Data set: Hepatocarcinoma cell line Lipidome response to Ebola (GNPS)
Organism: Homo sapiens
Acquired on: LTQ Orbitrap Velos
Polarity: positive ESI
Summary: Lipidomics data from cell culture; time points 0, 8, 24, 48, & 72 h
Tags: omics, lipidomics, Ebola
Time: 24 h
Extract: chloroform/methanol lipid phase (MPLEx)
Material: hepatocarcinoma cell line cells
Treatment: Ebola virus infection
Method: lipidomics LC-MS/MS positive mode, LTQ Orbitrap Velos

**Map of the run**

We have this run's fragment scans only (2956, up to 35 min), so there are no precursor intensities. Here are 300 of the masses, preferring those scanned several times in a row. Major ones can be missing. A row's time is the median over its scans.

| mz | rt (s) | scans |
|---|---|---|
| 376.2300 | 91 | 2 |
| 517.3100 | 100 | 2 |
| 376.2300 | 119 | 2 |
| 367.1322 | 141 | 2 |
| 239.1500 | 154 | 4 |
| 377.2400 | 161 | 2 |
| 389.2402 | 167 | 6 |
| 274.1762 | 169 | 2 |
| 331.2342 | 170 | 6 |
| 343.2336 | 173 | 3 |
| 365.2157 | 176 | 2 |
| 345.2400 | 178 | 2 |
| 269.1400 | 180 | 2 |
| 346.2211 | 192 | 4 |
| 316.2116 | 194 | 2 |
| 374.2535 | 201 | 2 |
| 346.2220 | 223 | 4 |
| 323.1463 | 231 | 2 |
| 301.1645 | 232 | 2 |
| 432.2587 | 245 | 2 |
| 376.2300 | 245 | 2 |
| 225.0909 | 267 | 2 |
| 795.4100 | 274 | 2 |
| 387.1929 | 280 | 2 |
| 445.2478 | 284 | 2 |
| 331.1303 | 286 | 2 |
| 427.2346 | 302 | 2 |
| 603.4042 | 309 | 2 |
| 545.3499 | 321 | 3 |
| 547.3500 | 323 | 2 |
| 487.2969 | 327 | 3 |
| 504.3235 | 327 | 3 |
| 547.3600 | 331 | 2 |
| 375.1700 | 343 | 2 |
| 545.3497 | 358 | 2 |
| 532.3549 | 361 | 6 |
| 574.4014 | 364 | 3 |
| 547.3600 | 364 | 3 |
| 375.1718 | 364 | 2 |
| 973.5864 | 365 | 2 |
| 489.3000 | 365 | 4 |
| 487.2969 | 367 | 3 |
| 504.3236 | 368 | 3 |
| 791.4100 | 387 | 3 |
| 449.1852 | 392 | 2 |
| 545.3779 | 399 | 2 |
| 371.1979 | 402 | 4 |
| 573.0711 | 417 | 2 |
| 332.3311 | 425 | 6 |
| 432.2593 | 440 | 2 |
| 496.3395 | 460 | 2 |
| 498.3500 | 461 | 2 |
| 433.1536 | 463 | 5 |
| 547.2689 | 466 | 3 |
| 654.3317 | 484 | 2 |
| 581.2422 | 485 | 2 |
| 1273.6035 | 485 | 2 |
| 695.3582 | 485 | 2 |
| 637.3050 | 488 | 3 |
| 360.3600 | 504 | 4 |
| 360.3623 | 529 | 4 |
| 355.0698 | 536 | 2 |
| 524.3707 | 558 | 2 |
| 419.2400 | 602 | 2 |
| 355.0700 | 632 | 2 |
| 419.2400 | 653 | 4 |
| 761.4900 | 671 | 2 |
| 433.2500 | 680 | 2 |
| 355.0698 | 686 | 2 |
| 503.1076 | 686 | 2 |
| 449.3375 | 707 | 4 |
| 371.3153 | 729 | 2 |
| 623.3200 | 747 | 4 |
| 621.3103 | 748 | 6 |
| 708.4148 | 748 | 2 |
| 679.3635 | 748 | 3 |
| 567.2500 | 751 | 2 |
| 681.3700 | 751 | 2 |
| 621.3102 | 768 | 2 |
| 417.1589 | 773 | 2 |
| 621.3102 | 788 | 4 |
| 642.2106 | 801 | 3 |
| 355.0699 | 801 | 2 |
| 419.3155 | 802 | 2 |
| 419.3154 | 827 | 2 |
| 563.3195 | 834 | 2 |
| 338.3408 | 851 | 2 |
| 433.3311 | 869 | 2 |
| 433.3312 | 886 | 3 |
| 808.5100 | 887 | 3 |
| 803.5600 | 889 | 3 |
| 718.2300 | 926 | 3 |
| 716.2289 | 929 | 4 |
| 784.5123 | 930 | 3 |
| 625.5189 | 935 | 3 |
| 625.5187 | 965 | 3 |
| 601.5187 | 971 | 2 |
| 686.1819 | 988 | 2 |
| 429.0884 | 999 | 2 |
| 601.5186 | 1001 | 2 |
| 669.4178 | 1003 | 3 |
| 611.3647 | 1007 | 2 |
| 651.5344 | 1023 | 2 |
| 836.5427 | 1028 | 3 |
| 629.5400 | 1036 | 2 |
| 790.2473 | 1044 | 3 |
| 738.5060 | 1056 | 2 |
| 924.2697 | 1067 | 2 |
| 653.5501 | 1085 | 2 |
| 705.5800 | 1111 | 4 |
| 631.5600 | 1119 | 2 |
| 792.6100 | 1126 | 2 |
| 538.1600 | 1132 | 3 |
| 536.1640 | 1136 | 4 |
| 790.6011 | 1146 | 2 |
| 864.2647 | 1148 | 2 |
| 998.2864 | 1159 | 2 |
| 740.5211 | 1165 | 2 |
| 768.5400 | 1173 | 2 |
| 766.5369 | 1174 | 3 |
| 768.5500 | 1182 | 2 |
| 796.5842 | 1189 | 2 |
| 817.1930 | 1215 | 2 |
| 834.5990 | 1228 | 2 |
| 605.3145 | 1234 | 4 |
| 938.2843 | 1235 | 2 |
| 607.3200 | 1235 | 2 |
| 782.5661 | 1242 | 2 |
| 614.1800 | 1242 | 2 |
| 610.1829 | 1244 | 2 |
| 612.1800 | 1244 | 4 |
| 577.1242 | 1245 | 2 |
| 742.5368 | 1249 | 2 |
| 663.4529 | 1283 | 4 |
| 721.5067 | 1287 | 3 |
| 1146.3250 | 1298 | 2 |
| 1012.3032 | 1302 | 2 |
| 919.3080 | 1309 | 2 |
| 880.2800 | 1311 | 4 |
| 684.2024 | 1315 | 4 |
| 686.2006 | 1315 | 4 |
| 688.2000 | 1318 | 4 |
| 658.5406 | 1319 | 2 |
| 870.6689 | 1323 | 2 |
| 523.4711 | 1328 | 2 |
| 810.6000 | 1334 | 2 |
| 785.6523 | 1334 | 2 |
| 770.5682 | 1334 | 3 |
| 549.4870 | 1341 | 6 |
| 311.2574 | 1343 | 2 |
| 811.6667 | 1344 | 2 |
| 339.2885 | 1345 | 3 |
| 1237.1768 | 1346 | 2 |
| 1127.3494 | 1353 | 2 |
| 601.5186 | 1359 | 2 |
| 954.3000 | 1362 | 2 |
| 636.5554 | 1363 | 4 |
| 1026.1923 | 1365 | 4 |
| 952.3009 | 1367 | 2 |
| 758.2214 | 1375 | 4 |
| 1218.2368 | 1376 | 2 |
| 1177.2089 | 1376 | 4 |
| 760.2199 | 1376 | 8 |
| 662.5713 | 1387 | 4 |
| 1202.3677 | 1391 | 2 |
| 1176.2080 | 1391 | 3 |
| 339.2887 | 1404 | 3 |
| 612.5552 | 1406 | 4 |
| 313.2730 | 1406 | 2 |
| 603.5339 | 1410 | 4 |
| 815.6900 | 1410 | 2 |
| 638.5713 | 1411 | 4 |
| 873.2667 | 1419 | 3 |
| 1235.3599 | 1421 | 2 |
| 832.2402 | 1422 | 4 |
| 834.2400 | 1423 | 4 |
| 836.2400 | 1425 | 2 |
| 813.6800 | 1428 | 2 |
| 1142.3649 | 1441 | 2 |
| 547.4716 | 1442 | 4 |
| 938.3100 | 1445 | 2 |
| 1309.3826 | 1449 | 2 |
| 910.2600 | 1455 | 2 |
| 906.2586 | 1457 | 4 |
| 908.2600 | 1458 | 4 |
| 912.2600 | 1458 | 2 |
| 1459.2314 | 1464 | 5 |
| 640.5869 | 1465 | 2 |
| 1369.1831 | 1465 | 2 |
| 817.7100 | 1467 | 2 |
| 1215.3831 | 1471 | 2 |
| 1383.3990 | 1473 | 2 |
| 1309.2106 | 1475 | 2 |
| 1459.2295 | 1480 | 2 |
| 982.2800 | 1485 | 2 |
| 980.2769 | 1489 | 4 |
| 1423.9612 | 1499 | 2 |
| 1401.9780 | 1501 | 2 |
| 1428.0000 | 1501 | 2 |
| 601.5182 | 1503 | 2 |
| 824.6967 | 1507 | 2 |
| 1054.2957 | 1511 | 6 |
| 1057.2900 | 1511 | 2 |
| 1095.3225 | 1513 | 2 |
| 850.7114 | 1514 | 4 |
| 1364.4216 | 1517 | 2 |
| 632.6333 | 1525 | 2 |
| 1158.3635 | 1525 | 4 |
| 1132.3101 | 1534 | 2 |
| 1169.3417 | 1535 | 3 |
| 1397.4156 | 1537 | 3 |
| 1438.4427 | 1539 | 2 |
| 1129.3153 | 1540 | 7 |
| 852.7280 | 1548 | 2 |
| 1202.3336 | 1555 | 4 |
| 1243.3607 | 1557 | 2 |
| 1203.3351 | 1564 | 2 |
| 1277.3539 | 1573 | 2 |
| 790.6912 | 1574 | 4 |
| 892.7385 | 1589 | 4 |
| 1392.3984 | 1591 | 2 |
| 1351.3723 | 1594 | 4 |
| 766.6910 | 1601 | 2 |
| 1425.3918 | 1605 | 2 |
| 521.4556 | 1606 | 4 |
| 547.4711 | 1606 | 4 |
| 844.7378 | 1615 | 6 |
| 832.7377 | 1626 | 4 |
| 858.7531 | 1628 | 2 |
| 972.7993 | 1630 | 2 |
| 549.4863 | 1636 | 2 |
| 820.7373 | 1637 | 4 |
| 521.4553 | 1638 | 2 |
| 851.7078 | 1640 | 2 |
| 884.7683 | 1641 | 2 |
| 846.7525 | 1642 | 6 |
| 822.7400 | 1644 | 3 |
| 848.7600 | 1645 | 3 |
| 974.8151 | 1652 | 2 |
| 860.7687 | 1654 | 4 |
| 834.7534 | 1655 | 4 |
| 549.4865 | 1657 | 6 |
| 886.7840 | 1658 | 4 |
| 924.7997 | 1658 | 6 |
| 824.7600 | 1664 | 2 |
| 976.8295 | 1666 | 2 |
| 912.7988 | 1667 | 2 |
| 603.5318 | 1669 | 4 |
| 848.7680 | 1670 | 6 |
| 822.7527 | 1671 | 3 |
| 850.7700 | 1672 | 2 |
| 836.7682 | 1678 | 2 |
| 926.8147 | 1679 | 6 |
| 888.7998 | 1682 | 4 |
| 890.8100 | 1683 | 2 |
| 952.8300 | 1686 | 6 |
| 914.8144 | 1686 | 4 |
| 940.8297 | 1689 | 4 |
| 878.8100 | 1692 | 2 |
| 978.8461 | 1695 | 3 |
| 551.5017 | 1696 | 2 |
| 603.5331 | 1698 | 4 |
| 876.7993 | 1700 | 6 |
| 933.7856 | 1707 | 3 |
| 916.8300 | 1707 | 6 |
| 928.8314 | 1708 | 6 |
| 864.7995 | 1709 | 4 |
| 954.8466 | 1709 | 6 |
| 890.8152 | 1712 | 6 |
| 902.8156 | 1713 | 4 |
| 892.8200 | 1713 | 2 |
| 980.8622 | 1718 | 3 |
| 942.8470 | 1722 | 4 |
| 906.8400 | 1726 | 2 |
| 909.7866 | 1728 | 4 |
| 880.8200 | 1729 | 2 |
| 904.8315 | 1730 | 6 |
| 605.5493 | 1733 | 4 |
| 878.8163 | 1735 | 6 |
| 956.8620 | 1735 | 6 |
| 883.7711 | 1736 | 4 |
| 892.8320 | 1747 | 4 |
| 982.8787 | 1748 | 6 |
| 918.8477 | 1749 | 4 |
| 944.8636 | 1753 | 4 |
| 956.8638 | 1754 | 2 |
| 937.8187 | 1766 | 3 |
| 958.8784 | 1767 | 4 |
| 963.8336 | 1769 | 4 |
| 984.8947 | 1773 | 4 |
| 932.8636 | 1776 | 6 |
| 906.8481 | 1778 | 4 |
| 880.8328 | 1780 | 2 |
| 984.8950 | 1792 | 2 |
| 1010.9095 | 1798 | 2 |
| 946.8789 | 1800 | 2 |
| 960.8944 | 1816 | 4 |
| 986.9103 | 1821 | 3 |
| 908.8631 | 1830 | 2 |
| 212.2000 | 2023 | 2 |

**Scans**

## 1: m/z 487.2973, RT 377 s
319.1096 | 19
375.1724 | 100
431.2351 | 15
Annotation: Tentatively CC(C)(C)c1cc2c(c(C(C)(C)C)c1)OP(=O)(O)Oc1c(cc(C(C)(C)C)cc1C(C)(C)C)C2 (C29H43O4P, [M+H]+). Likely class: Organic phosphoric acids and derivatives.
Peaks:
  319.1096 C17H20O4P+
  375.1724 C21H28O4P+
  431.2351 C25H36O4P+
Candidates for C29H43O4P [M+H]+, with the chance of each:
  CC(C)(C)c1cc2c(c(C(C)(C)C)c1)OP(=O)(O)Oc1c(cc(C(C)(C)C)cc1C(C)(C)C)C2 (0.54)
  CC(C)(C)c1ccc2c(C(C)(C)C)c1Cc1c(C(C)(C)C)ccc(c1C(C)(C)C)OP(=O)(O)O2 (0.04)
  COP1(=O)Oc2c(cc(C(C)(C)C)cc2C(C)(C)C)-c2cc(C(C)(C)C)cc(C(C)(C)C)c2O1 (0.04)
  CC(C)(C)c1cc2c(c(C(C)(C)C)c1)Cc1c(cc(C(C)(C)C)cc1C(C)(C)C)OP(=O)(O)O2 (0.04)
  not listed (0.34)

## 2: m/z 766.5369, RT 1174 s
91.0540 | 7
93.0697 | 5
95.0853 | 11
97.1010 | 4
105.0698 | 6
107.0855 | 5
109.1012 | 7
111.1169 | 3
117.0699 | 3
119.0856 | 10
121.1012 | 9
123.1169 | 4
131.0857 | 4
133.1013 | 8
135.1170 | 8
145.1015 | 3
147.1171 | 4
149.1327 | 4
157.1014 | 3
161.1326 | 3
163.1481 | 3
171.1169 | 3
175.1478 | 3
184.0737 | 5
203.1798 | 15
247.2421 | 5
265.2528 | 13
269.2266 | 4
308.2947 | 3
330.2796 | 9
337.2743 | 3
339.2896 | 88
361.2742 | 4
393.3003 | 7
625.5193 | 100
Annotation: phosphatidylethanolamine; PE 38:5; C43H76NO8P; [M+H]+. Only the total of carbons and double bonds is known.
Peaks:
  91.0540 C7H7+
  93.0697 C7H9+
  95.0853 C7H11+
  97.1010 C7H13+
  105.0698 C8H9+
  107.0855 C8H11+
  109.1012 C8H13+
  119.0856 C9H11+
  121.1012 C9H13+
  133.1013 C10H13+
  135.1170 C10H15+
  147.1171 C11H15+
  149.1327 C11H17+
  203.1798 C15H23+
  247.2421 C18H31+
  265.2528 C18H33O+
  269.2266 C20H29+
  330.2796 C22H36NO+
  339.2896 C21H39O3+
  393.3003 C24H41O4+
  625.5193 C41H69O4+

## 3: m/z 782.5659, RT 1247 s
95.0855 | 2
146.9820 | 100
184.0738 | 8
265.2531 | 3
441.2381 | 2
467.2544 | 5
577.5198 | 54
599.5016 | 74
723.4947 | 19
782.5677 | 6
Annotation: Lipid PC 34:1 (C42H82NO8P, [M+Na]+); chains and positions are not fixed.
Peaks:
  146.9820 C2H5NaO4P+
  467.2544 C23H41NaO6P+
  577.5198 C37H69O4+
  723.4947 C39H73NaO8P+
  782.5677 C42H82NNaO8P+ precursor

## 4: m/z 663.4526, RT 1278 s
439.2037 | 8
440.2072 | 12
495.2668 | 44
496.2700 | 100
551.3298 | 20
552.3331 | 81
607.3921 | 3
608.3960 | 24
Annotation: Likely Tris(2,4-di-tert-butylphenyl)phosphate, CC(C)(C)c1ccc(OP(=O)(Oc2ccc(C(C)(C)C)cc2C(C)(C)C)Oc2ccc(C(C)(C)C)cc2C(C)(C)C)c(C(C)(C)C)c1 (C42H63O4P, [M+H]+).

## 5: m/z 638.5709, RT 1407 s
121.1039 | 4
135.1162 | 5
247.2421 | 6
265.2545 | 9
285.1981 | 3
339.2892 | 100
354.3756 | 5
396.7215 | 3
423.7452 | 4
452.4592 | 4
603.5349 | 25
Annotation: Level 3: DG 18:1_18:1 | C39H72O5 | [M+NH4]+.
Peaks:
  135.1162 C10H15+
  247.2421 C18H31+
  339.2892 C21H39O3+
  603.5349 C39H71O4+

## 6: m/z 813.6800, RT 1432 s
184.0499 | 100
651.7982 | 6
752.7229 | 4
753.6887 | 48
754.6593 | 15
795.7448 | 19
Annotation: Likely the lipid SM 42:2;O2 (C47H93N2O6P, [M+H]+).

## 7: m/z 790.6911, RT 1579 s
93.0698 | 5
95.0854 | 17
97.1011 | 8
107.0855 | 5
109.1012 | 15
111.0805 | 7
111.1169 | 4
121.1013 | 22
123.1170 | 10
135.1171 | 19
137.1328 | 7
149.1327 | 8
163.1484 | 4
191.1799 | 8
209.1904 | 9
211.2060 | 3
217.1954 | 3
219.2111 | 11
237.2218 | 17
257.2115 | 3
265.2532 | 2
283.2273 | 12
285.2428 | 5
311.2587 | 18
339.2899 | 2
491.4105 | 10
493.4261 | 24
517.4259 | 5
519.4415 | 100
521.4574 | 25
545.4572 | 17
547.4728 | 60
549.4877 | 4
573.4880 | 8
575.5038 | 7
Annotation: Level 3: TG 46:3 | C49H88O6 | [M+NH4]+.
Peaks:
  93.0698 C7H9+
  95.0854 C7H11+
  97.1011 C7H13+
  107.0855 C8H11+
  109.1012 C8H13+
  111.0805 C7H11O+
  111.1169 C8H15+
  121.1013 C9H13+
  123.1170 C9H15+
  135.1171 C10H15+
  137.1328 C10H17+
  149.1327 C11H17+
  191.1799 C14H23+
  209.1904 C14H25O+
  219.2111 C16H27+
  237.2218 C16H29O+
  283.2273 C17H31O3+
  285.2428 C17H33O3+
  311.2587 C19H35O3+
  491.4105 C31H55O4+
  493.4261 C31H57O4+
  517.4259 C33H57O4+
  519.4415 C33H59O4+
  521.4574 C33H61O4+
  545.4572 C35H61O4+
  547.4728 C35H63O4+
  549.4877 C35H65O4+
  573.4880 C37H65O4+
  575.5038 C37H67O4+

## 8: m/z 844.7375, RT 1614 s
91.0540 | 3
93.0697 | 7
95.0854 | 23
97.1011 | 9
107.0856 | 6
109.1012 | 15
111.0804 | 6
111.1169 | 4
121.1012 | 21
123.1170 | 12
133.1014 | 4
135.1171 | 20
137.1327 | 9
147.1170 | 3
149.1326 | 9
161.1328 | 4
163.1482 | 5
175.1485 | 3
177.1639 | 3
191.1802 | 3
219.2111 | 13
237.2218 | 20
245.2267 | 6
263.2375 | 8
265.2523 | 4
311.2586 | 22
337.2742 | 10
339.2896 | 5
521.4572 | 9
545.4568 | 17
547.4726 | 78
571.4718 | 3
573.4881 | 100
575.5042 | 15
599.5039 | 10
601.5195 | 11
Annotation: Level 3: TG 50:4 | C53H94O6 | [M+NH4]+.
Peaks:
  93.0697 C7H9+
  95.0854 C7H11+
  97.1011 C7H13+
  107.0856 C8H11+
  109.1012 C8H13+
  111.0804 C7H11O+
  111.1169 C8H15+
  121.1012 C9H13+
  123.1170 C9H15+
  133.1014 C10H13+
  135.1171 C10H15+
  137.1327 C10H17+
  149.1326 C11H17+
  163.1482 C12H19+
  219.2111 C16H27+
  237.2218 C16H29O+
  245.2267 C18H29+
  263.2375 C18H31O+
  311.2586 C19H35O3+
  337.2742 C21H37O3+
  339.2896 C21H39O3+
  521.4572 C33H61O4+
  545.4568 C35H61O4+
  547.4726 C35H63O4+
  573.4881 C37H65O4+
  575.5042 C37H67O4+
  599.5039 C39H67O4+
  601.5195 C39H69O4+

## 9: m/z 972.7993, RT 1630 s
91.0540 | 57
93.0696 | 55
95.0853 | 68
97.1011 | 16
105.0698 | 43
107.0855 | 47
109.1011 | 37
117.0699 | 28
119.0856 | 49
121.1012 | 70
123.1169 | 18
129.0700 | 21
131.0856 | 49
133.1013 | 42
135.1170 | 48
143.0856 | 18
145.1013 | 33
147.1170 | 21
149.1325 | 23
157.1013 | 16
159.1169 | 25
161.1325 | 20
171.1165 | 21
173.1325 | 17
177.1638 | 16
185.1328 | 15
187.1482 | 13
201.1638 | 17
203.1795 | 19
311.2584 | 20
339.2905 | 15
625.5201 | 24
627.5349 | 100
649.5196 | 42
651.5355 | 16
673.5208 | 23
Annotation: triacylglycerol; TG 60:10; C63H102O6; [M+NH4]+.
Peaks:
  91.0540 C7H7+
  93.0696 C7H9+
  95.0853 C7H11+
  97.1011 C7H13+
  105.0698 C8H9+
  107.0855 C8H11+
  109.1011 C8H13+
  117.0699 C9H9+
  119.0856 C9H11+
  121.1012 C9H13+
  123.1169 C9H15+
  129.0700 C10H9+
  131.0856 C10H11+
  133.1013 C10H13+
  135.1170 C10H15+
  143.0856 C11H11+
  145.1013 C11H13+
  147.1170 C11H15+
  149.1325 C11H17+
  157.1013 C12H13+
  159.1169 C12H15+
  161.1325 C12H17+
  171.1165 C13H15+
  173.1325 C13H17+
  177.1638 C13H21+
  185.1328 C14H17+
  187.1482 C14H19+
  201.1638 C15H21+
  203.1795 C15H23+
  311.2584 C19H35O3+
  339.2905 C21H39O3+
  625.5201 C41H69O4+
  627.5349 C41H71O4+
  649.5196 C43H69O4+
  651.5355 C43H71O4+
  673.5208 C45H69O4+

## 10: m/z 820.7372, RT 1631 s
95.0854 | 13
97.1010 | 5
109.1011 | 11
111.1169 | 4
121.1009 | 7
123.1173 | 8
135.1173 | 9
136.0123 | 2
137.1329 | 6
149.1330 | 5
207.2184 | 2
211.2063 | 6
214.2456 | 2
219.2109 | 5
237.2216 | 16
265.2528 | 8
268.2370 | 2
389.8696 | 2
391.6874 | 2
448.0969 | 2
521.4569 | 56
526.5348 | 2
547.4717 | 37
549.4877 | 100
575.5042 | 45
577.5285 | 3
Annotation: Lipid: TG 48:2 (C51H94O6, [M+NH4]+).
Peaks:
  95.0854 C7H11+
  97.1010 C7H13+
  109.1011 C8H13+
  121.1009 C9H13+
  123.1173 C9H15+
  135.1173 C10H15+
  137.1329 C10H17+
  149.1330 C11H17+
  211.2063 C14H27O+
  219.2109 C16H27+
  237.2216 C16H29O+
  265.2528 C18H33O+
  521.4569 C33H61O4+
  547.4717 C35H63O4+
  549.4877 C35H65O4+
  575.5042 C37H67O4+

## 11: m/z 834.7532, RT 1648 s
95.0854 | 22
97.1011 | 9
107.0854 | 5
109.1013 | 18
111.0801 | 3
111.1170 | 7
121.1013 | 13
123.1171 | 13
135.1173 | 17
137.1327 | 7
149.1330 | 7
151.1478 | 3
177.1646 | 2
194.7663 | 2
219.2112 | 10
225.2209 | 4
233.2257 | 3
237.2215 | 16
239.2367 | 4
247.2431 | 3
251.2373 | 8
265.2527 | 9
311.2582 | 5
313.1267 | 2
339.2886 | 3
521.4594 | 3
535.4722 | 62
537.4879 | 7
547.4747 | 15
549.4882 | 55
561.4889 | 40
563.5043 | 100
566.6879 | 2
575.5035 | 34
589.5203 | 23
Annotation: triacylglycerol; TG 49:2; C52H96O6; [M+NH4]+.
Peaks:
  95.0854 C7H11+
  97.1011 C7H13+
  107.0854 C8H11+
  109.1013 C8H13+
  111.1170 C8H15+
  121.1013 C9H13+
  123.1171 C9H15+
  135.1173 C10H15+
  137.1327 C10H17+
  149.1330 C11H17+
  219.2112 C16H27+
  225.2209 C15H29O+
  237.2215 C16H29O+
  239.2367 C16H31O+
  251.2373 C17H31O+
  265.2527 C18H33O+
  311.2582 C19H35O3+
  535.4722 C34H63O4+
  537.4879 C34H65O4+
  547.4747 C35H63O4+
  549.4882 C35H65O4+
  561.4889 C36H65O4+
  563.5043 C36H67O4+
  575.5035 C37H67O4+
  589.5203 C38H69O4+

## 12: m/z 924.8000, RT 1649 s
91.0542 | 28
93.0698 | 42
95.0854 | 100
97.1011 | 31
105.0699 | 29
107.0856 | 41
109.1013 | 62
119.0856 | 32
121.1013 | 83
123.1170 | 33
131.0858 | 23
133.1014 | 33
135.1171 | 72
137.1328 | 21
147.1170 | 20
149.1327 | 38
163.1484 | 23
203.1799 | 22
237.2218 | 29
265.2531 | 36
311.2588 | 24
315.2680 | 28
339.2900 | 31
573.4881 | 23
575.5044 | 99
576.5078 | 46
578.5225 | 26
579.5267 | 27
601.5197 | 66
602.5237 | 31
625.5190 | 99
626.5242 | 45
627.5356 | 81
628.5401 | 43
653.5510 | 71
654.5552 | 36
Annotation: Lipid: TG 56:6 (C59H102O6, [M+NH4]+).
Peaks:
  91.0542 C7H7+
  93.0698 C7H9+
  95.0854 C7H11+
  97.1011 C7H13+
  105.0699 C8H9+
  107.0856 C8H11+
  109.1013 C8H13+
  119.0856 C9H11+
  121.1013 C9H13+
  123.1170 C9H15+
  131.0858 C10H11+
  133.1014 C10H13+
  135.1171 C10H15+
  137.1328 C10H17+
  147.1170 C11H15+
  149.1327 C11H17+
  163.1484 C12H19+
  203.1799 C15H23+
  237.2218 C16H29O+
  265.2531 C18H33O+
  311.2588 C19H35O3+
  315.2680 C22H35O+
  339.2900 C21H39O3+
  573.4881 C37H65O4+
  575.5044 C37H67O4+
  601.5197 C39H69O4+
  625.5190 C41H69O4+
  627.5356 C41H71O4+
  653.5510 C43H73O4+

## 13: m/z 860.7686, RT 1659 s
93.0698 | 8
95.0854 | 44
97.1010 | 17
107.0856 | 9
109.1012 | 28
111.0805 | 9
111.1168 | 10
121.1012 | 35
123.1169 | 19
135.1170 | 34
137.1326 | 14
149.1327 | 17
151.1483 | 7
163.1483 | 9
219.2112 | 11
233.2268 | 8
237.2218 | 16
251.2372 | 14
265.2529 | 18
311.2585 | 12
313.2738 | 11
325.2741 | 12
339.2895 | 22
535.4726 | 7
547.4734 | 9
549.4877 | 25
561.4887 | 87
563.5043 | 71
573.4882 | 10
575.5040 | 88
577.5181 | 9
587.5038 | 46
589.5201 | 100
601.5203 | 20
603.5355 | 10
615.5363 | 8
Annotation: triacylglycerol; TG 51:3; C54H98O6; [M+NH4]+.
Peaks:
  93.0698 C7H9+
  95.0854 C7H11+
  97.1010 C7H13+
  107.0856 C8H11+
  109.1012 C8H13+
  111.0805 C7H11O+
  111.1168 C8H15+
  121.1012 C9H13+
  123.1169 C9H15+
  135.1170 C10H15+
  137.1326 C10H17+
  149.1327 C11H17+
  151.1483 C11H19+
  163.1483 C12H19+
  219.2112 C16H27+
  233.2268 C17H29+
  237.2218 C16H29O+
  251.2372 C17H31O+
  265.2529 C18H33O+
  311.2585 C19H35O3+
  313.2738 C19H37O3+
  325.2741 C20H37O3+
  339.2895 C21H39O3+
  535.4726 C34H63O4+
  547.4734 C35H63O4+
  549.4877 C35H65O4+
  561.4887 C36H65O4+
  563.5043 C36H67O4+
  573.4882 C37H65O4+
  575.5040 C37H67O4+
  577.5181 C37H69O4+
  587.5038 C38H67O4+
  589.5201 C38H69O4+
  601.5203 C39H69O4+
  603.5355 C39H71O4+
  615.5363 C40H71O4+

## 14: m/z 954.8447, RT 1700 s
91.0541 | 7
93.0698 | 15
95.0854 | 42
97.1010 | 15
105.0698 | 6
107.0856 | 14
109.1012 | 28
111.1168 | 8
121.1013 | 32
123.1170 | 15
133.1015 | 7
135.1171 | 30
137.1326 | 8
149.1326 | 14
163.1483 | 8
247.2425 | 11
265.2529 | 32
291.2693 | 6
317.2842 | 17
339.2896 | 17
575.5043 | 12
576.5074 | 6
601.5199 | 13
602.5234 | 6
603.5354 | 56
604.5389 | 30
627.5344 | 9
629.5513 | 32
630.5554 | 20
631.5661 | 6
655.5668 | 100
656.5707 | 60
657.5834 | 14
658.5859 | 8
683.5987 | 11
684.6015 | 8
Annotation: [M+NH4]+ of TG 58:5, C61H108O6 (rule-based lipid annotation).
Peaks:
  91.0541 C7H7+
  93.0698 C7H9+
  95.0854 C7H11+
  97.1010 C7H13+
  105.0698 C8H9+
  107.0856 C8H11+
  109.1012 C8H13+
  111.1168 C8H15+
  121.1013 C9H13+
  123.1170 C9H15+
  133.1015 C10H13+
  135.1171 C10H15+
  137.1326 C10H17+
  149.1326 C11H17+
  163.1483 C12H19+
  247.2425 C18H31+
  265.2529 C18H33O+
  291.2693 C20H35O+
  317.2842 C22H37O+
  339.2896 C21H39O3+
  575.5043 C37H67O4+
  601.5199 C39H69O4+
  603.5354 C39H71O4+
  627.5344 C41H71O4+
  629.5513 C41H73O4+
  631.5661 C41H75O4+
  655.5668 C43H75O4+
  657.5834 C43H77O4+
  683.5987 C45H79O4+

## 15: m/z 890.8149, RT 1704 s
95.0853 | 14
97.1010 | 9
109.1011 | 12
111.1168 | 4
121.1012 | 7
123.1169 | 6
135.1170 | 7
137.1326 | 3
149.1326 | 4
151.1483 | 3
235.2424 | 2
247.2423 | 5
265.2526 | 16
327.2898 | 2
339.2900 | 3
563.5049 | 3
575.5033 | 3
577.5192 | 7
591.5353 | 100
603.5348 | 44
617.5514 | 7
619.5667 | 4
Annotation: [M+NH4]+ of TG 53:2, C56H104O6 (rule-based lipid annotation).
Peaks:
  95.0853 C7H11+
  97.1010 C7H13+
  109.1011 C8H13+
  111.1168 C8H15+
  121.1012 C9H13+
  123.1169 C9H15+
  135.1170 C10H15+
  247.2423 C18H31+
  265.2526 C18H33O+
  577.5192 C37H69O4+
  591.5353 C38H71O4+
  603.5348 C39H71O4+
  617.5514 C40H73O4+
  619.5667 C40H75O4+

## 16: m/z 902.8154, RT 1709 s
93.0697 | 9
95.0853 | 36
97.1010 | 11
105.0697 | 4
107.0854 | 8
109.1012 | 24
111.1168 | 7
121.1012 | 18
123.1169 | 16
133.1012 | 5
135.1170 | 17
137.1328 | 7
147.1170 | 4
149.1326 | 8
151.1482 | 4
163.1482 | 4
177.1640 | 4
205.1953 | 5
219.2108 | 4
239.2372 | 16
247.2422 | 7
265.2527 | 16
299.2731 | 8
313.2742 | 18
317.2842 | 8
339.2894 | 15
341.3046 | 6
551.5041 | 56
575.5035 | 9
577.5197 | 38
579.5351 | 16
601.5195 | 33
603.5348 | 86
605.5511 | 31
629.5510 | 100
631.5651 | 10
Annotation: triacylglycerol; TG 54:3; C57H104O6; [M+NH4]+.
Peaks:
  93.0697 C7H9+
  95.0853 C7H11+
  97.1010 C7H13+
  105.0697 C8H9+
  107.0854 C8H11+
  109.1012 C8H13+
  111.1168 C8H15+
  121.1012 C9H13+
  123.1169 C9H15+
  133.1012 C10H13+
  135.1170 C10H15+
  137.1328 C10H17+
  149.1326 C11H17+
  151.1482 C11H19+
  163.1482 C12H19+
  205.1953 C15H25+
  219.2108 C16H27+
  239.2372 C16H31O+
  247.2422 C18H31+
  265.2527 C18H33O+
  299.2731 C22H35+
  313.2742 C19H37O3+
  317.2842 C22H37O+
  339.2894 C21H39O3+
  341.3046 C21H41O3+
  551.5041 C35H67O4+
  575.5035 C37H67O4+
  577.5197 C37H69O4+
  579.5351 C37H71O4+
  601.5195 C39H69O4+
  603.5348 C39H71O4+
  605.5511 C39H73O4+
  629.5510 C41H73O4+
  631.5651 C41H75O4+

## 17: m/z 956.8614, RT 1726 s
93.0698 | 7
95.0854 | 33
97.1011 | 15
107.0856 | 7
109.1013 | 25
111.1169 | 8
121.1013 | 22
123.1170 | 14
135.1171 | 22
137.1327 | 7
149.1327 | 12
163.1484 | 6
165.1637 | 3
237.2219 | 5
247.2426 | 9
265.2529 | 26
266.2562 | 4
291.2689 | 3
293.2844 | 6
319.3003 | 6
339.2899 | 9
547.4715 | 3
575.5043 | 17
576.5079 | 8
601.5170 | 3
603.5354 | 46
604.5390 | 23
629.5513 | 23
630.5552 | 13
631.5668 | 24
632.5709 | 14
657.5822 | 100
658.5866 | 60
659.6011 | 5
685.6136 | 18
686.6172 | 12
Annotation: triacylglycerol; TG 58:4; C61H110O6; [M+NH4]+.
Peaks:
  93.0698 C7H9+
  95.0854 C7H11+
  97.1011 C7H13+
  107.0856 C8H11+
  109.1013 C8H13+
  111.1169 C8H15+
  121.1013 C9H13+
  123.1170 C9H15+
  135.1171 C10H15+
  137.1327 C10H17+
  149.1327 C11H17+
  163.1484 C12H19+
  237.2219 C16H29O+
  247.2426 C18H31+
  265.2529 C18H33O+
  293.2844 C20H37O+
  319.3003 C22H39O+
  339.2899 C21H39O3+
  575.5043 C37H67O4+
  603.5354 C39H71O4+
  629.5513 C41H73O4+
  631.5668 C41H75O4+
  657.5822 C43H77O4+
  685.6136 C45H81O4+

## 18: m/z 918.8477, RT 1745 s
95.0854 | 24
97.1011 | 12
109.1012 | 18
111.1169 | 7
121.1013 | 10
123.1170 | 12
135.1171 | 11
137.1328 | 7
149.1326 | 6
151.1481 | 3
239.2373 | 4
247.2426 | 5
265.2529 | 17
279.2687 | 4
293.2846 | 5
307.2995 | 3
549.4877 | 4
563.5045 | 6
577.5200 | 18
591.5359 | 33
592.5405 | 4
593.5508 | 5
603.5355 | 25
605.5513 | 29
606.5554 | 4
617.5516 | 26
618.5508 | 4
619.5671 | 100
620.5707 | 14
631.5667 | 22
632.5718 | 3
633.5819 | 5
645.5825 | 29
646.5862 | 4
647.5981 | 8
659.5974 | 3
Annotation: Lipid: TG 55:2 (C58H108O6, [M+NH4]+).
Peaks:
  95.0854 C7H11+
  97.1011 C7H13+
  109.1012 C8H13+
  111.1169 C8H15+
  121.1013 C9H13+
  123.1170 C9H15+
  135.1171 C10H15+
  137.1328 C10H17+
  149.1326 C11H17+
  247.2426 C18H31+
  265.2529 C18H33O+
  293.2846 C20H37O+
  549.4877 C35H65O4+
  563.5045 C36H67O4+
  577.5200 C37H69O4+
  591.5359 C38H71O4+
  593.5508 C38H73O4+
  603.5355 C39H71O4+
  605.5513 C39H73O4+
  617.5516 C40H73O4+
  619.5671 C40H75O4+
  631.5667 C41H75O4+
  633.5819 C41H77O4+
  645.5825 C42H77O4+
  647.5981 C42H79O4+

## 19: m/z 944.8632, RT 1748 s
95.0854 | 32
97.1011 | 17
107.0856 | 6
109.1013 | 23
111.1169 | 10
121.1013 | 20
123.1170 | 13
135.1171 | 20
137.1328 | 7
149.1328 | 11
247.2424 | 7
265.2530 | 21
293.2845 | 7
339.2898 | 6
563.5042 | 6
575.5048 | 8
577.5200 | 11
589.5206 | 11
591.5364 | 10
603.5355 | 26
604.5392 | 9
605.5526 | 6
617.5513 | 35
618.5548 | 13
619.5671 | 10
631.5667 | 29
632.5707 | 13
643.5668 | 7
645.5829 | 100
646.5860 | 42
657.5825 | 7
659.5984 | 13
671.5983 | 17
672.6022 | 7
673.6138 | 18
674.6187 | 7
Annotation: Level 3: TG 57:3 | C60H110O6 | [M+NH4]+. Sum composition; the individual chains are not resolved.
Peaks:
  95.0854 C7H11+
  97.1011 C7H13+
  107.0856 C8H11+
  109.1013 C8H13+
  111.1169 C8H15+
  121.1013 C9H13+
  123.1170 C9H15+
  135.1171 C10H15+
  137.1328 C10H17+
  149.1328 C11H17+
  247.2424 C18H31+
  265.2530 C18H33O+
  293.2845 C20H37O+
  339.2898 C21H39O3+
  563.5042 C36H67O4+
  575.5048 C37H67O4+
  577.5200 C37H69O4+
  589.5206 C38H69O4+
  591.5364 C38H71O4+
  603.5355 C39H71O4+
  605.5526 C39H73O4+
  617.5513 C40H73O4+
  619.5671 C40H75O4+
  631.5667 C41H75O4+
  643.5668 C42H75O4+
  645.5829 C42H77O4+
  657.5825 C43H77O4+
  659.5984 C43H79O4+
  671.5983 C44H79O4+
  673.6138 C44H81O4+

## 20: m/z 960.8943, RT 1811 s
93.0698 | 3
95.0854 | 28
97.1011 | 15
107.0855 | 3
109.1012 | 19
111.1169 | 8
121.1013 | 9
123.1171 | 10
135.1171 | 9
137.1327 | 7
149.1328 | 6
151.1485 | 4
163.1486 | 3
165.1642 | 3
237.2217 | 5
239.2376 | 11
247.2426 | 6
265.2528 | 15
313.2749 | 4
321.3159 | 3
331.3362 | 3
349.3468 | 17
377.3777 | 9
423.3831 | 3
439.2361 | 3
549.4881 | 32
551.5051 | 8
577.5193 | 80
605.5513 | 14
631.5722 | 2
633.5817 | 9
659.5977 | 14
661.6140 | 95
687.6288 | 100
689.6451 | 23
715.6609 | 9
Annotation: Lipid: TG 58:2 (C61H114O6, [M+NH4]+).
Peaks:
  95.0854 C7H11+
  97.1011 C7H13+
  109.1012 C8H13+
  111.1169 C8H15+
  121.1013 C9H13+
  123.1171 C9H15+
  135.1171 C10H15+
  137.1327 C10H17+
  149.1328 C11H17+
  237.2217 C16H29O+
  239.2376 C16H31O+
  247.2426 C18H31+
  265.2528 C18H33O+
  349.3468 C24H45O+
  377.3777 C26H49O+
  549.4881 C35H65O4+
  551.5051 C35H67O4+
  577.5193 C37H69O4+
  605.5513 C39H73O4+
  633.5817 C41H77O4+
  659.5977 C43H79O4+
  661.6140 C43H81O4+
  687.6288 C45H83O4+
  689.6451 C45H85O4+
  715.6609 C47H87O4+

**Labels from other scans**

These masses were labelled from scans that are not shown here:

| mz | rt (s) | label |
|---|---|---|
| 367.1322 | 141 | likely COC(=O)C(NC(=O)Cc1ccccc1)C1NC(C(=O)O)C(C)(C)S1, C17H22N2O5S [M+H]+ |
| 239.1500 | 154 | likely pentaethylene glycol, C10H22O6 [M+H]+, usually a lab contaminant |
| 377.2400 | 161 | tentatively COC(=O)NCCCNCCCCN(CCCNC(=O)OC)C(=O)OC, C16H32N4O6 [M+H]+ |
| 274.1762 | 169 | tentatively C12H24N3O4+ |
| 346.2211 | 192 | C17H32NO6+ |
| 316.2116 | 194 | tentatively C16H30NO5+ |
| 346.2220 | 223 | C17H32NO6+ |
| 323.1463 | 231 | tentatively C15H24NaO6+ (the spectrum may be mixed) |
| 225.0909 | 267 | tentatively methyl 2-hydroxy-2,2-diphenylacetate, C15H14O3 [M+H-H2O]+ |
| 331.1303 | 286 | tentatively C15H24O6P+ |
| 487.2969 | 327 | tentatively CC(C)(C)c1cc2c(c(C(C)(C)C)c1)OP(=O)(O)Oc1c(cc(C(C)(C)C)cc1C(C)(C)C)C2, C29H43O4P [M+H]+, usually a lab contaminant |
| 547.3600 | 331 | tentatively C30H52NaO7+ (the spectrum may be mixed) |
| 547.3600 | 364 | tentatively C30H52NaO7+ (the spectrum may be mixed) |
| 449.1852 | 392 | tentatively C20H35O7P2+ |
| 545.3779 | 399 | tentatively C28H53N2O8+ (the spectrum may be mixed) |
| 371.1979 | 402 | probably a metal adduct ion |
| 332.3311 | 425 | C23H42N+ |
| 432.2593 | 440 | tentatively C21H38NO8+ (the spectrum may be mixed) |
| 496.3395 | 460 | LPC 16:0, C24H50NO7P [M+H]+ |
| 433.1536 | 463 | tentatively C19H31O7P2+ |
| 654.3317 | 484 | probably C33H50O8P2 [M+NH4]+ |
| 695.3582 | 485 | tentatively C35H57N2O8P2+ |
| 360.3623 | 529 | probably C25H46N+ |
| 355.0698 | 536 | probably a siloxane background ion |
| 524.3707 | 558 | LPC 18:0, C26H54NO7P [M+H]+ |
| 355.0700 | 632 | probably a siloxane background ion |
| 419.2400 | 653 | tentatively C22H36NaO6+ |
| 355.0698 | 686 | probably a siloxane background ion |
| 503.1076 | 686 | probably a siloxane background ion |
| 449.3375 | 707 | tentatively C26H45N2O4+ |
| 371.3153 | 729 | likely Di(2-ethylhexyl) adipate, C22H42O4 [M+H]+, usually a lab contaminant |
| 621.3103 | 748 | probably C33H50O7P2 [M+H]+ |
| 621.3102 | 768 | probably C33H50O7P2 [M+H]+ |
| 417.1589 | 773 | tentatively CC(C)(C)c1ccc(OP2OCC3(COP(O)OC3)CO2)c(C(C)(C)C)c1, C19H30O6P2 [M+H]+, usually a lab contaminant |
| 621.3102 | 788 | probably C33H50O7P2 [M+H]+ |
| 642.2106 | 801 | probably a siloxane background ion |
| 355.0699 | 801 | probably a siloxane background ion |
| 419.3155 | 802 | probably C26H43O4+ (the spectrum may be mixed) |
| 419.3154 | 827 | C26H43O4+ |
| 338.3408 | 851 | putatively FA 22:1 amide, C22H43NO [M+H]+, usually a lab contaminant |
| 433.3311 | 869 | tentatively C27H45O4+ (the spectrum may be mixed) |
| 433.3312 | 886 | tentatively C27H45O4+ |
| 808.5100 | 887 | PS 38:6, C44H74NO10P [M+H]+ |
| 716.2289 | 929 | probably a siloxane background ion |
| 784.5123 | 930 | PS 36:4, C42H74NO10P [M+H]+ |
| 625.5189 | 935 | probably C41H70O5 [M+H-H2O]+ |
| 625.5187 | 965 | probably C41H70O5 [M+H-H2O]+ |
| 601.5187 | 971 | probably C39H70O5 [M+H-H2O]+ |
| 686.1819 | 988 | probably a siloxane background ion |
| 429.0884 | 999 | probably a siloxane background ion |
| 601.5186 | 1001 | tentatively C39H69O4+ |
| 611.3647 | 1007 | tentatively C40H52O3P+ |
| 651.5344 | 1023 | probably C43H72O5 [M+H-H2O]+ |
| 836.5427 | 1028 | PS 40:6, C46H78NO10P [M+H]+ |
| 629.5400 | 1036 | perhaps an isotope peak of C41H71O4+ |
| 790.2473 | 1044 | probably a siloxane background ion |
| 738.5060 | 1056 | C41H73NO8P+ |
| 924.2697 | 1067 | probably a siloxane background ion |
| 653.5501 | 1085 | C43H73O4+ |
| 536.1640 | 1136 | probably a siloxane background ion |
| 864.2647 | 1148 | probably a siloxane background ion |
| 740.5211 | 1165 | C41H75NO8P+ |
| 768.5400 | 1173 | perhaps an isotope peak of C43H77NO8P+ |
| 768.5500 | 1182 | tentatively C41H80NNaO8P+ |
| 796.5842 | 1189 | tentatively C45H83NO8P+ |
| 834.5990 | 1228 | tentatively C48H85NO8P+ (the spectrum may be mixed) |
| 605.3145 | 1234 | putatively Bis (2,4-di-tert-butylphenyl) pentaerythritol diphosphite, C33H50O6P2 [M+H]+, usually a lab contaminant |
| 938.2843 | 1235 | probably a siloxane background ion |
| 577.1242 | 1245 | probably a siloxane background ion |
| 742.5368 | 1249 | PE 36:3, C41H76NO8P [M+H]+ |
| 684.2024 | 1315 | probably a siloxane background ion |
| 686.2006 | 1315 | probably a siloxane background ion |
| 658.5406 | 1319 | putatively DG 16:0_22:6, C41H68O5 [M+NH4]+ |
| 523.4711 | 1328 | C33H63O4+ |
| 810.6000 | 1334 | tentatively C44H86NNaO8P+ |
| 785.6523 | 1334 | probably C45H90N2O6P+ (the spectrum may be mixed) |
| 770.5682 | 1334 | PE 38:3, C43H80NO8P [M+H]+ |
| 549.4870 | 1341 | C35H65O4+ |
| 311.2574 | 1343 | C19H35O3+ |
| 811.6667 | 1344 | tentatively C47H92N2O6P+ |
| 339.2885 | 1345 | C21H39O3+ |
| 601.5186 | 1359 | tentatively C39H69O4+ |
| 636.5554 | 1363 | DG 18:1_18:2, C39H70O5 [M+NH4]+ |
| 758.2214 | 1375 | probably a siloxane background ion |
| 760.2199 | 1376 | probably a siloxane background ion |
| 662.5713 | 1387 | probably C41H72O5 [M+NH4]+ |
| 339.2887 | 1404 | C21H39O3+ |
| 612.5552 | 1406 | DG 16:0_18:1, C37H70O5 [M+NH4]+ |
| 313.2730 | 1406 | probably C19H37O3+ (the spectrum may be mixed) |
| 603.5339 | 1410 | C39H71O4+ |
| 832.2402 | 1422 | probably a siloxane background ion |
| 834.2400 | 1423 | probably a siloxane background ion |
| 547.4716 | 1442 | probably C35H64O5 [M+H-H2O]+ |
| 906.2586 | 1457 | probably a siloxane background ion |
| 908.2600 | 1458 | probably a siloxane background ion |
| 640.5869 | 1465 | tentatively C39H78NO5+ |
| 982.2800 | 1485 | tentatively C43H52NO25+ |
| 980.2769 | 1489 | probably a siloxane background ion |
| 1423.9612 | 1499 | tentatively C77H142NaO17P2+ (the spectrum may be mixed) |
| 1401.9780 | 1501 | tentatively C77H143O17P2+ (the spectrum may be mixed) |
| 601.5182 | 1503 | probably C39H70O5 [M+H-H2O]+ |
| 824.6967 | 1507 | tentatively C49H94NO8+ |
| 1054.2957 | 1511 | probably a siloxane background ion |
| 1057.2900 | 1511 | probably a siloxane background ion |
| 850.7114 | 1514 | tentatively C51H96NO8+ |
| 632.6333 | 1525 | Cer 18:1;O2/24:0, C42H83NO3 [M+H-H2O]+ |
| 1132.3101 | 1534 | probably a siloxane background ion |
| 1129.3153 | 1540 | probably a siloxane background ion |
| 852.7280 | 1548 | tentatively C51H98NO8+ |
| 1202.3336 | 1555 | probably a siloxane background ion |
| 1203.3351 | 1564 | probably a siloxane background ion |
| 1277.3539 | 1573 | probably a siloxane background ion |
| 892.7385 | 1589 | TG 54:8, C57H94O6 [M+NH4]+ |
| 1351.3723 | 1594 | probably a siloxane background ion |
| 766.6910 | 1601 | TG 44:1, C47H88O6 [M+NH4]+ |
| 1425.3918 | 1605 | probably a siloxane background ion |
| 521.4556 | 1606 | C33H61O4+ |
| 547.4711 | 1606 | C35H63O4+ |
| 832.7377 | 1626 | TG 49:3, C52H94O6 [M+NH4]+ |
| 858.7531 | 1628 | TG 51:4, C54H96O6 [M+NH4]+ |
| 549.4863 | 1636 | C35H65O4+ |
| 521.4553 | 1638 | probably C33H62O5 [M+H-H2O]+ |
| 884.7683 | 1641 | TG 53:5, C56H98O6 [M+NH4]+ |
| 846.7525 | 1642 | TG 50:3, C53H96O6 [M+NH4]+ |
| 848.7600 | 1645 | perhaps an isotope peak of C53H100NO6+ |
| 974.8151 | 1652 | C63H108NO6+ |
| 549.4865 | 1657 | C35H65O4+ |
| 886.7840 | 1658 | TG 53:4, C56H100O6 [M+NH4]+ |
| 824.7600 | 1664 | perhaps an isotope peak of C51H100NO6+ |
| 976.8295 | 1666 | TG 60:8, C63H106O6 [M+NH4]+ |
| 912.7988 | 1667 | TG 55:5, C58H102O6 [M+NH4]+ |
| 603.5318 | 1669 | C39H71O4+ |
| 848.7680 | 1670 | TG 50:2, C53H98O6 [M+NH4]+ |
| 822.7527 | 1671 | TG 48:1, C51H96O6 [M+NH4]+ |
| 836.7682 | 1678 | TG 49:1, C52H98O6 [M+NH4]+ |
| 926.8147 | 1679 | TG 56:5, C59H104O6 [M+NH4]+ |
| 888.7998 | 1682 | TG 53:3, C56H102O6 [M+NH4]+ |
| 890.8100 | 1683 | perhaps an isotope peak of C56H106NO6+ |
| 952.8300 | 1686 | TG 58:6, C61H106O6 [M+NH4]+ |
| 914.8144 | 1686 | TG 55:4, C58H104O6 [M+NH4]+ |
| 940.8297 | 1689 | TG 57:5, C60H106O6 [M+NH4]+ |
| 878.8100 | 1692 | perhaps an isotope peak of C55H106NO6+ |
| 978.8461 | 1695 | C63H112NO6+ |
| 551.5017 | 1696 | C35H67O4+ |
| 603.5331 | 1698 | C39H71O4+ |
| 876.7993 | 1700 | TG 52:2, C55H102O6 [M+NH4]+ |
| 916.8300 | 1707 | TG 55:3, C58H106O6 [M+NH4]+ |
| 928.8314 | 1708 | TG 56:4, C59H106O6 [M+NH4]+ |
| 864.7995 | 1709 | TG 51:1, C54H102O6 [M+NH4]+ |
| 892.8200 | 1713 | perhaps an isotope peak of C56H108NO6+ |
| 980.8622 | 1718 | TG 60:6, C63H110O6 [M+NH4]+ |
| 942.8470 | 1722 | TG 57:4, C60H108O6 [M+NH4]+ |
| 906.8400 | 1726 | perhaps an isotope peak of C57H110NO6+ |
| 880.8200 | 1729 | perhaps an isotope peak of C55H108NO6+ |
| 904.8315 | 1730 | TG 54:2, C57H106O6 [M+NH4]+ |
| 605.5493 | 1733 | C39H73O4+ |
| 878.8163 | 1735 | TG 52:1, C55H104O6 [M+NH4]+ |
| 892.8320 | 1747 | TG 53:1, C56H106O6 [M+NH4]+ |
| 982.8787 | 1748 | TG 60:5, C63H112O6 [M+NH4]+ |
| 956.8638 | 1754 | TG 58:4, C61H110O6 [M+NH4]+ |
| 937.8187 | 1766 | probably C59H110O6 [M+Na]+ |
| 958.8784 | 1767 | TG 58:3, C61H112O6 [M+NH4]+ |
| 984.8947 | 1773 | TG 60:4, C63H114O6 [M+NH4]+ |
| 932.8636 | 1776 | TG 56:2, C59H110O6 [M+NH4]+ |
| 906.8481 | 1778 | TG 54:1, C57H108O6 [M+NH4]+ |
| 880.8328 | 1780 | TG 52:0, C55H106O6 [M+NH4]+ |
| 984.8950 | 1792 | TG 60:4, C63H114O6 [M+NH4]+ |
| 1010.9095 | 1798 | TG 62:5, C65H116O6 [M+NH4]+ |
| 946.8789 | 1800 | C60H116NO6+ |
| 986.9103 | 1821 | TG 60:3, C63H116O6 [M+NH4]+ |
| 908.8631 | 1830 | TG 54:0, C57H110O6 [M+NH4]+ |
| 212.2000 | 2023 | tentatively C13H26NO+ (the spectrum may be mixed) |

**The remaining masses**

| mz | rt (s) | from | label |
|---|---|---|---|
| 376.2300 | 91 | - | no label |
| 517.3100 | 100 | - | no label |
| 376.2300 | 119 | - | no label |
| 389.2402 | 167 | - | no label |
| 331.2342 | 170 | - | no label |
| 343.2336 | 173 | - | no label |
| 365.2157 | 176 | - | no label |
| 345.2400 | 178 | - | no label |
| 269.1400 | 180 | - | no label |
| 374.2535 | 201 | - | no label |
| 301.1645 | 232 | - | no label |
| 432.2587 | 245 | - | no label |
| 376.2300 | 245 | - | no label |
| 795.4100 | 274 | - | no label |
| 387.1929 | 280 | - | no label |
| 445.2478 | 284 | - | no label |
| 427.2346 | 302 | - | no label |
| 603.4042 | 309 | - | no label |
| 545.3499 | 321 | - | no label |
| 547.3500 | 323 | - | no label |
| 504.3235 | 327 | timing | probably [M+NH4]+ of the molecule that gives 487.2969 (C29H43O4P), usually a lab contaminant |
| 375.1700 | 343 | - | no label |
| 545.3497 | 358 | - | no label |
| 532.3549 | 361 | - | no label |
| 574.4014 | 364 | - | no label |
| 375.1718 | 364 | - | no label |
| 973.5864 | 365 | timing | probably [2M+H]+ of the molecule that gives 487.2969 (C29H43O4P), usually a lab contaminant |
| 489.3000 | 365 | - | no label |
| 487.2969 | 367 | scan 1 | tentatively CC(C)(C)c1cc2c(c(C(C)(C)C)c1)OP(=O)(O)Oc1c(cc(C(C)(C)C)cc1C(C)(C)C)C2, C29H43O4P [M+H]+, usually a lab contaminant |
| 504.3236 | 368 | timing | probably [M+NH4]+ of the molecule that gives 487.2969 (C29H43O4P), usually a lab contaminant |
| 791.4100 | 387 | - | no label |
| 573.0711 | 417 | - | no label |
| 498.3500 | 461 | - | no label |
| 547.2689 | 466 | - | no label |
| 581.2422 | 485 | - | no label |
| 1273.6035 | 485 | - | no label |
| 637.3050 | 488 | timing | probably [M+H]+ of the molecule that gives 654.3317 (C33H50O8P2) |
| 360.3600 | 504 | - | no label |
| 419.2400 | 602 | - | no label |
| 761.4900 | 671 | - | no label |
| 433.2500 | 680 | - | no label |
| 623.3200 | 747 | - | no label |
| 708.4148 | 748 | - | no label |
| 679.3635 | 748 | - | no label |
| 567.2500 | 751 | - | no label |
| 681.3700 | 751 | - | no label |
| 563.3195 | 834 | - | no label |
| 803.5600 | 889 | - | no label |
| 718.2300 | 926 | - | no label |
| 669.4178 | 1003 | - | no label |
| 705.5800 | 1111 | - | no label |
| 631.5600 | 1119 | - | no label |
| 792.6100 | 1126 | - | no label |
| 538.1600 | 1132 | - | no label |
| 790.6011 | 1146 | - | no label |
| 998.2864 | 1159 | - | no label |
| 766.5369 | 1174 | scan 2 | PE 38:5, C43H76NO8P [M+H]+ |
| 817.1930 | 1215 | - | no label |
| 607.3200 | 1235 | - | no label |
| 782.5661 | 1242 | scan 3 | PC 34:1, C42H82NO8P [M+Na]+ |
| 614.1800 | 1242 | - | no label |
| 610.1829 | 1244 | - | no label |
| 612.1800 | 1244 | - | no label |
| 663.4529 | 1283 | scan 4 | likely Tris(2,4-di-tert-butylphenyl)phosphate, C42H63O4P [M+H]+, usually a lab contaminant |
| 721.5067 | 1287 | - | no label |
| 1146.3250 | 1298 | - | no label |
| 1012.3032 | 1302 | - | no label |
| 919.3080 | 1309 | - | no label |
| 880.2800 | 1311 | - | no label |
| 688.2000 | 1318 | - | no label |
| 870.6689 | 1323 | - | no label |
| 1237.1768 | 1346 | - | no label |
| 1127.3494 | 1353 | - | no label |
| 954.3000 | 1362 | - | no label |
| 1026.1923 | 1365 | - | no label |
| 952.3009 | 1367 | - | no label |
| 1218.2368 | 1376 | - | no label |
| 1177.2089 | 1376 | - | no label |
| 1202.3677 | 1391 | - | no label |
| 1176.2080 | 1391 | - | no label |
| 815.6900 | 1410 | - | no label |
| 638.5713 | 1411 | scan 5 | DG 18:1_18:1, C39H72O5 [M+NH4]+ |
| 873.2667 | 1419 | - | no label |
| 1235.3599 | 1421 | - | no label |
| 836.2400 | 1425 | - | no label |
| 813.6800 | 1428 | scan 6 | likely SM 42:2;O2, C47H93N2O6P [M+H]+ |
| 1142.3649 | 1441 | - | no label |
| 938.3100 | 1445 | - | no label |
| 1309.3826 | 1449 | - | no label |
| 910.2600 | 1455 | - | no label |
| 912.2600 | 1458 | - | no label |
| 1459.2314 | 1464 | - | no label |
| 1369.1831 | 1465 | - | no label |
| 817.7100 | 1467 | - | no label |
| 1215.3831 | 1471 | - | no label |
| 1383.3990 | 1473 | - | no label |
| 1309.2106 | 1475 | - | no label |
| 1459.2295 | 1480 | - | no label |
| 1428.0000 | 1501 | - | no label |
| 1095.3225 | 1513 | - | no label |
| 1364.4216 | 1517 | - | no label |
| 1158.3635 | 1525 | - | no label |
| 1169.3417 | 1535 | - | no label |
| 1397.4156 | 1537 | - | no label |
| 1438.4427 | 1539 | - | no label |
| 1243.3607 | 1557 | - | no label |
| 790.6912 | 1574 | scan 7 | TG 46:3, C49H88O6 [M+NH4]+ |
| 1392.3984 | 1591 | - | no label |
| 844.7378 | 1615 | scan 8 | TG 50:4, C53H94O6 [M+NH4]+ |
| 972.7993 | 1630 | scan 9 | TG 60:10, C63H102O6 [M+NH4]+ |
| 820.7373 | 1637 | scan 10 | TG 48:2, C51H94O6 [M+NH4]+ |
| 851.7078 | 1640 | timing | probably [M+Na]+ of the molecule that gives 846.7525 (TG 50:3) |
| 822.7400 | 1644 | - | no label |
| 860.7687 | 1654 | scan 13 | TG 51:3, C54H98O6 [M+NH4]+ |
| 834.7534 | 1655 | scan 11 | TG 49:2, C52H96O6 [M+NH4]+ |
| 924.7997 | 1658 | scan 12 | TG 56:6, C59H102O6 [M+NH4]+ |
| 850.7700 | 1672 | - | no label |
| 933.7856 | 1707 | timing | probably [M+Na]+ of the molecule that gives 928.8314 (TG 56:4) |
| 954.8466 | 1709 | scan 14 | TG 58:5, C61H108O6 [M+NH4]+ |
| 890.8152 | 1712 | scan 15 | TG 53:2, C56H104O6 [M+NH4]+ |
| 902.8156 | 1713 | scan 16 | TG 54:3, C57H104O6 [M+NH4]+ |
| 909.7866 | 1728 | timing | probably [M+Na]+ of the molecule that gives 904.8315 (TG 54:2) |
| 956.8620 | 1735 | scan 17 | TG 58:4, C61H110O6 [M+NH4]+ |
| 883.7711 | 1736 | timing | probably [M+Na]+ of the molecule that gives 878.8163 (TG 52:1) |
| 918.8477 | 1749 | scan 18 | TG 55:2, C58H108O6 [M+NH4]+ |
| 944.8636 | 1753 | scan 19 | TG 57:3, C60H110O6 [M+NH4]+ |
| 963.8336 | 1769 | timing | probably [M+Na]+ of the molecule that gives 958.8784 (TG 58:3) |
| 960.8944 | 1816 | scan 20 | TG 58:2, C61H114O6 [M+NH4]+ |

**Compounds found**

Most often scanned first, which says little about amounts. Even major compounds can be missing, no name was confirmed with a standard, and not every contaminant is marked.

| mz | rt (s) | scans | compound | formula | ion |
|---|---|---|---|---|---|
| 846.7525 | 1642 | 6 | TG 50:3 | C53H96O6 | [M+NH4]+ |
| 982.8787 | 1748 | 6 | TG 60:5 | C63H112O6 | [M+NH4]+ |
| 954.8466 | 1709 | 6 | TG 58:5 | C61H108O6 | [M+NH4]+ |
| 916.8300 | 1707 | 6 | TG 55:3 | C58H106O6 | [M+NH4]+ |
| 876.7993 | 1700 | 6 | TG 52:2 | C55H102O6 | [M+NH4]+ |
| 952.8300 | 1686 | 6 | TG 58:6 | C61H106O6 | [M+NH4]+ |
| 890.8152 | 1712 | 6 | TG 53:2 | C56H104O6 | [M+NH4]+ |
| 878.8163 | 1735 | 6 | TG 52:1 | C55H104O6 | [M+NH4]+ |
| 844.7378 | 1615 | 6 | TG 50:4 | C53H94O6 | [M+NH4]+ |
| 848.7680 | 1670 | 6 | TG 50:2 | C53H98O6 | [M+NH4]+ |
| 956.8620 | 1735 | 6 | TG 58:4 | C61H110O6 | [M+NH4]+ |
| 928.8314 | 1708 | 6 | TG 56:4 | C59H106O6 | [M+NH4]+ |
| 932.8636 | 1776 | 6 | TG 56:2 | C59H110O6 | [M+NH4]+ |
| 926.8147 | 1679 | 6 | TG 56:5 | C59H104O6 | [M+NH4]+ |
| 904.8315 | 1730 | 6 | TG 54:2 | C57H106O6 | [M+NH4]+ |
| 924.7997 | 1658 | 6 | TG 56:6 | C59H102O6 | [M+NH4]+ |
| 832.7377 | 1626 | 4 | TG 49:3 | C52H94O6 | [M+NH4]+ |
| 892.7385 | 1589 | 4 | TG 54:8 | C57H94O6 | [M+NH4]+ |
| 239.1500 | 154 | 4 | likely pentaethylene glycol, usually a lab contaminant | C10H22O6 | [M+H]+ |
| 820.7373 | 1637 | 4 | TG 48:2 | C51H94O6 | [M+NH4]+ |
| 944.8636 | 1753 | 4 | TG 57:3 | C60H110O6 | [M+NH4]+ |
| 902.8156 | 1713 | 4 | TG 54:3 | C57H104O6 | [M+NH4]+ |
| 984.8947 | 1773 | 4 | TG 60:4 | C63H114O6 | [M+NH4]+ |
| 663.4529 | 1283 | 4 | likely Tris(2,4-di-tert-butylphenyl)phosphate, usually a lab contaminant | C42H63O4P | [M+H]+ |
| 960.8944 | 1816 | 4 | TG 58:2 | C61H114O6 | [M+NH4]+ |
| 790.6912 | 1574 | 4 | TG 46:3 | C49H88O6 | [M+NH4]+ |
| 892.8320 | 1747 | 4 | TG 53:1 | C56H106O6 | [M+NH4]+ |
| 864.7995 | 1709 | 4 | TG 51:1 | C54H102O6 | [M+NH4]+ |
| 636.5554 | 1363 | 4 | DG 18:1_18:2 | C39H70O5 | [M+NH4]+ |
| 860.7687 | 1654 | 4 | TG 51:3 | C54H98O6 | [M+NH4]+ |
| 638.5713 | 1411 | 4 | DG 18:1_18:1 | C39H72O5 | [M+NH4]+ |
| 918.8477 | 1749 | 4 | TG 55:2 | C58H108O6 | [M+NH4]+ |
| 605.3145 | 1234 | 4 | putatively Bis (2,4-di-tert-butylphenyl) pentaerythritol diphosphite, usually a lab contaminant | C33H50O6P2 | [M+H]+ |
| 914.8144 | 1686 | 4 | TG 55:4 | C58H104O6 | [M+NH4]+ |
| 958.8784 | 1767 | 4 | TG 58:3 | C61H112O6 | [M+NH4]+ |
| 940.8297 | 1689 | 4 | TG 57:5 | C60H106O6 | [M+NH4]+ |
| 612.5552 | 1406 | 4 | DG 16:0_18:1 | C37H70O5 | [M+NH4]+ |
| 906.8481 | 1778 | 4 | TG 54:1 | C57H108O6 | [M+NH4]+ |
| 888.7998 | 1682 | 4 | TG 53:3 | C56H102O6 | [M+NH4]+ |
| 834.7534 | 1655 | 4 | TG 49:2 | C52H96O6 | [M+NH4]+ |
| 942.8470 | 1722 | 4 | TG 57:4 | C60H108O6 | [M+NH4]+ |
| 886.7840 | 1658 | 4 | TG 53:4 | C56H100O6 | [M+NH4]+ |
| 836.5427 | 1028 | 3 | PS 40:6 | C46H78NO10P | [M+H]+ |
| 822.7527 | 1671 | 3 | TG 48:1 | C51H96O6 | [M+NH4]+ |
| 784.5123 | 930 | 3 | PS 36:4 | C42H74NO10P | [M+H]+ |
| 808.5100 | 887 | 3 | PS 38:6 | C44H74NO10P | [M+H]+ |
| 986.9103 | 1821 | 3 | TG 60:3 | C63H116O6 | [M+NH4]+ |
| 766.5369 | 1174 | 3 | PE 38:5 | C43H76NO8P | [M+H]+ |
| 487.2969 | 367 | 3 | tentatively CC(C)(C)c1cc2c(c(C(C)(C)C)c1)OP(=O)(O)Oc1c(cc(C(C)(C)C)cc1C(C)(C)C)C2, usually a lab contaminant | C29H43O4P | [M+H]+ |
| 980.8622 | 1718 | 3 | TG 60:6 | C63H110O6 | [M+NH4]+ |
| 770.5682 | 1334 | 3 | PE 38:3 | C43H80NO8P | [M+H]+ |
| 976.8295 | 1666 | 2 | TG 60:8 | C63H106O6 | [M+NH4]+ |
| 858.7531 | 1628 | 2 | TG 51:4 | C54H96O6 | [M+NH4]+ |
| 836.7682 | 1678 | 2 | TG 49:1 | C52H98O6 | [M+NH4]+ |
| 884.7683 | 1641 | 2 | TG 53:5 | C56H98O6 | [M+NH4]+ |
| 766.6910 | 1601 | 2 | TG 44:1 | C47H88O6 | [M+NH4]+ |
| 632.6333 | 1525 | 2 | Cer 18:1;O2/24:0 | C42H83NO3 | [M+H-H2O]+ |
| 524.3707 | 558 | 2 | LPC 18:0 | C26H54NO7P | [M+H]+ |
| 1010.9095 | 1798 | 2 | TG 62:5 | C65H116O6 | [M+NH4]+ |
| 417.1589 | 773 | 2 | tentatively CC(C)(C)c1ccc(OP2OCC3(COP(O)OC3)CO2)c(C(C)(C)C)c1, usually a lab contaminant | C19H30O6P2 | [M+H]+ |
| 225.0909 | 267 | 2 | tentatively methyl 2-hydroxy-2,2-diphenylacetate | C15H14O3 | [M+H-H2O]+ |
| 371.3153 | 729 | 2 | likely Di(2-ethylhexyl) adipate, usually a lab contaminant | C22H42O4 | [M+H]+ |
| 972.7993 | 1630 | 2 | TG 60:10 | C63H102O6 | [M+NH4]+ |
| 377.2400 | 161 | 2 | tentatively COC(=O)NCCCNCCCCN(CCCNC(=O)OC)C(=O)OC | C16H32N4O6 | [M+H]+ |
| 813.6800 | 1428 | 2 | likely SM 42:2;O2 | C47H93N2O6P | [M+H]+ |
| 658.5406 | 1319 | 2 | putatively DG 16:0_22:6 | C41H68O5 | [M+NH4]+ |
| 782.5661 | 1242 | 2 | PC 34:1 | C42H82NO8P | [M+Na]+ |
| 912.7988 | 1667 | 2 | TG 55:5 | C58H102O6 | [M+NH4]+ |
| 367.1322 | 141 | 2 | likely COC(=O)C(NC(=O)Cc1ccccc1)C1NC(C(=O)O)C(C)(C)S1 | C17H22N2O5S | [M+H]+ |
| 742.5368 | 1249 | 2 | PE 36:3 | C41H76NO8P | [M+H]+ |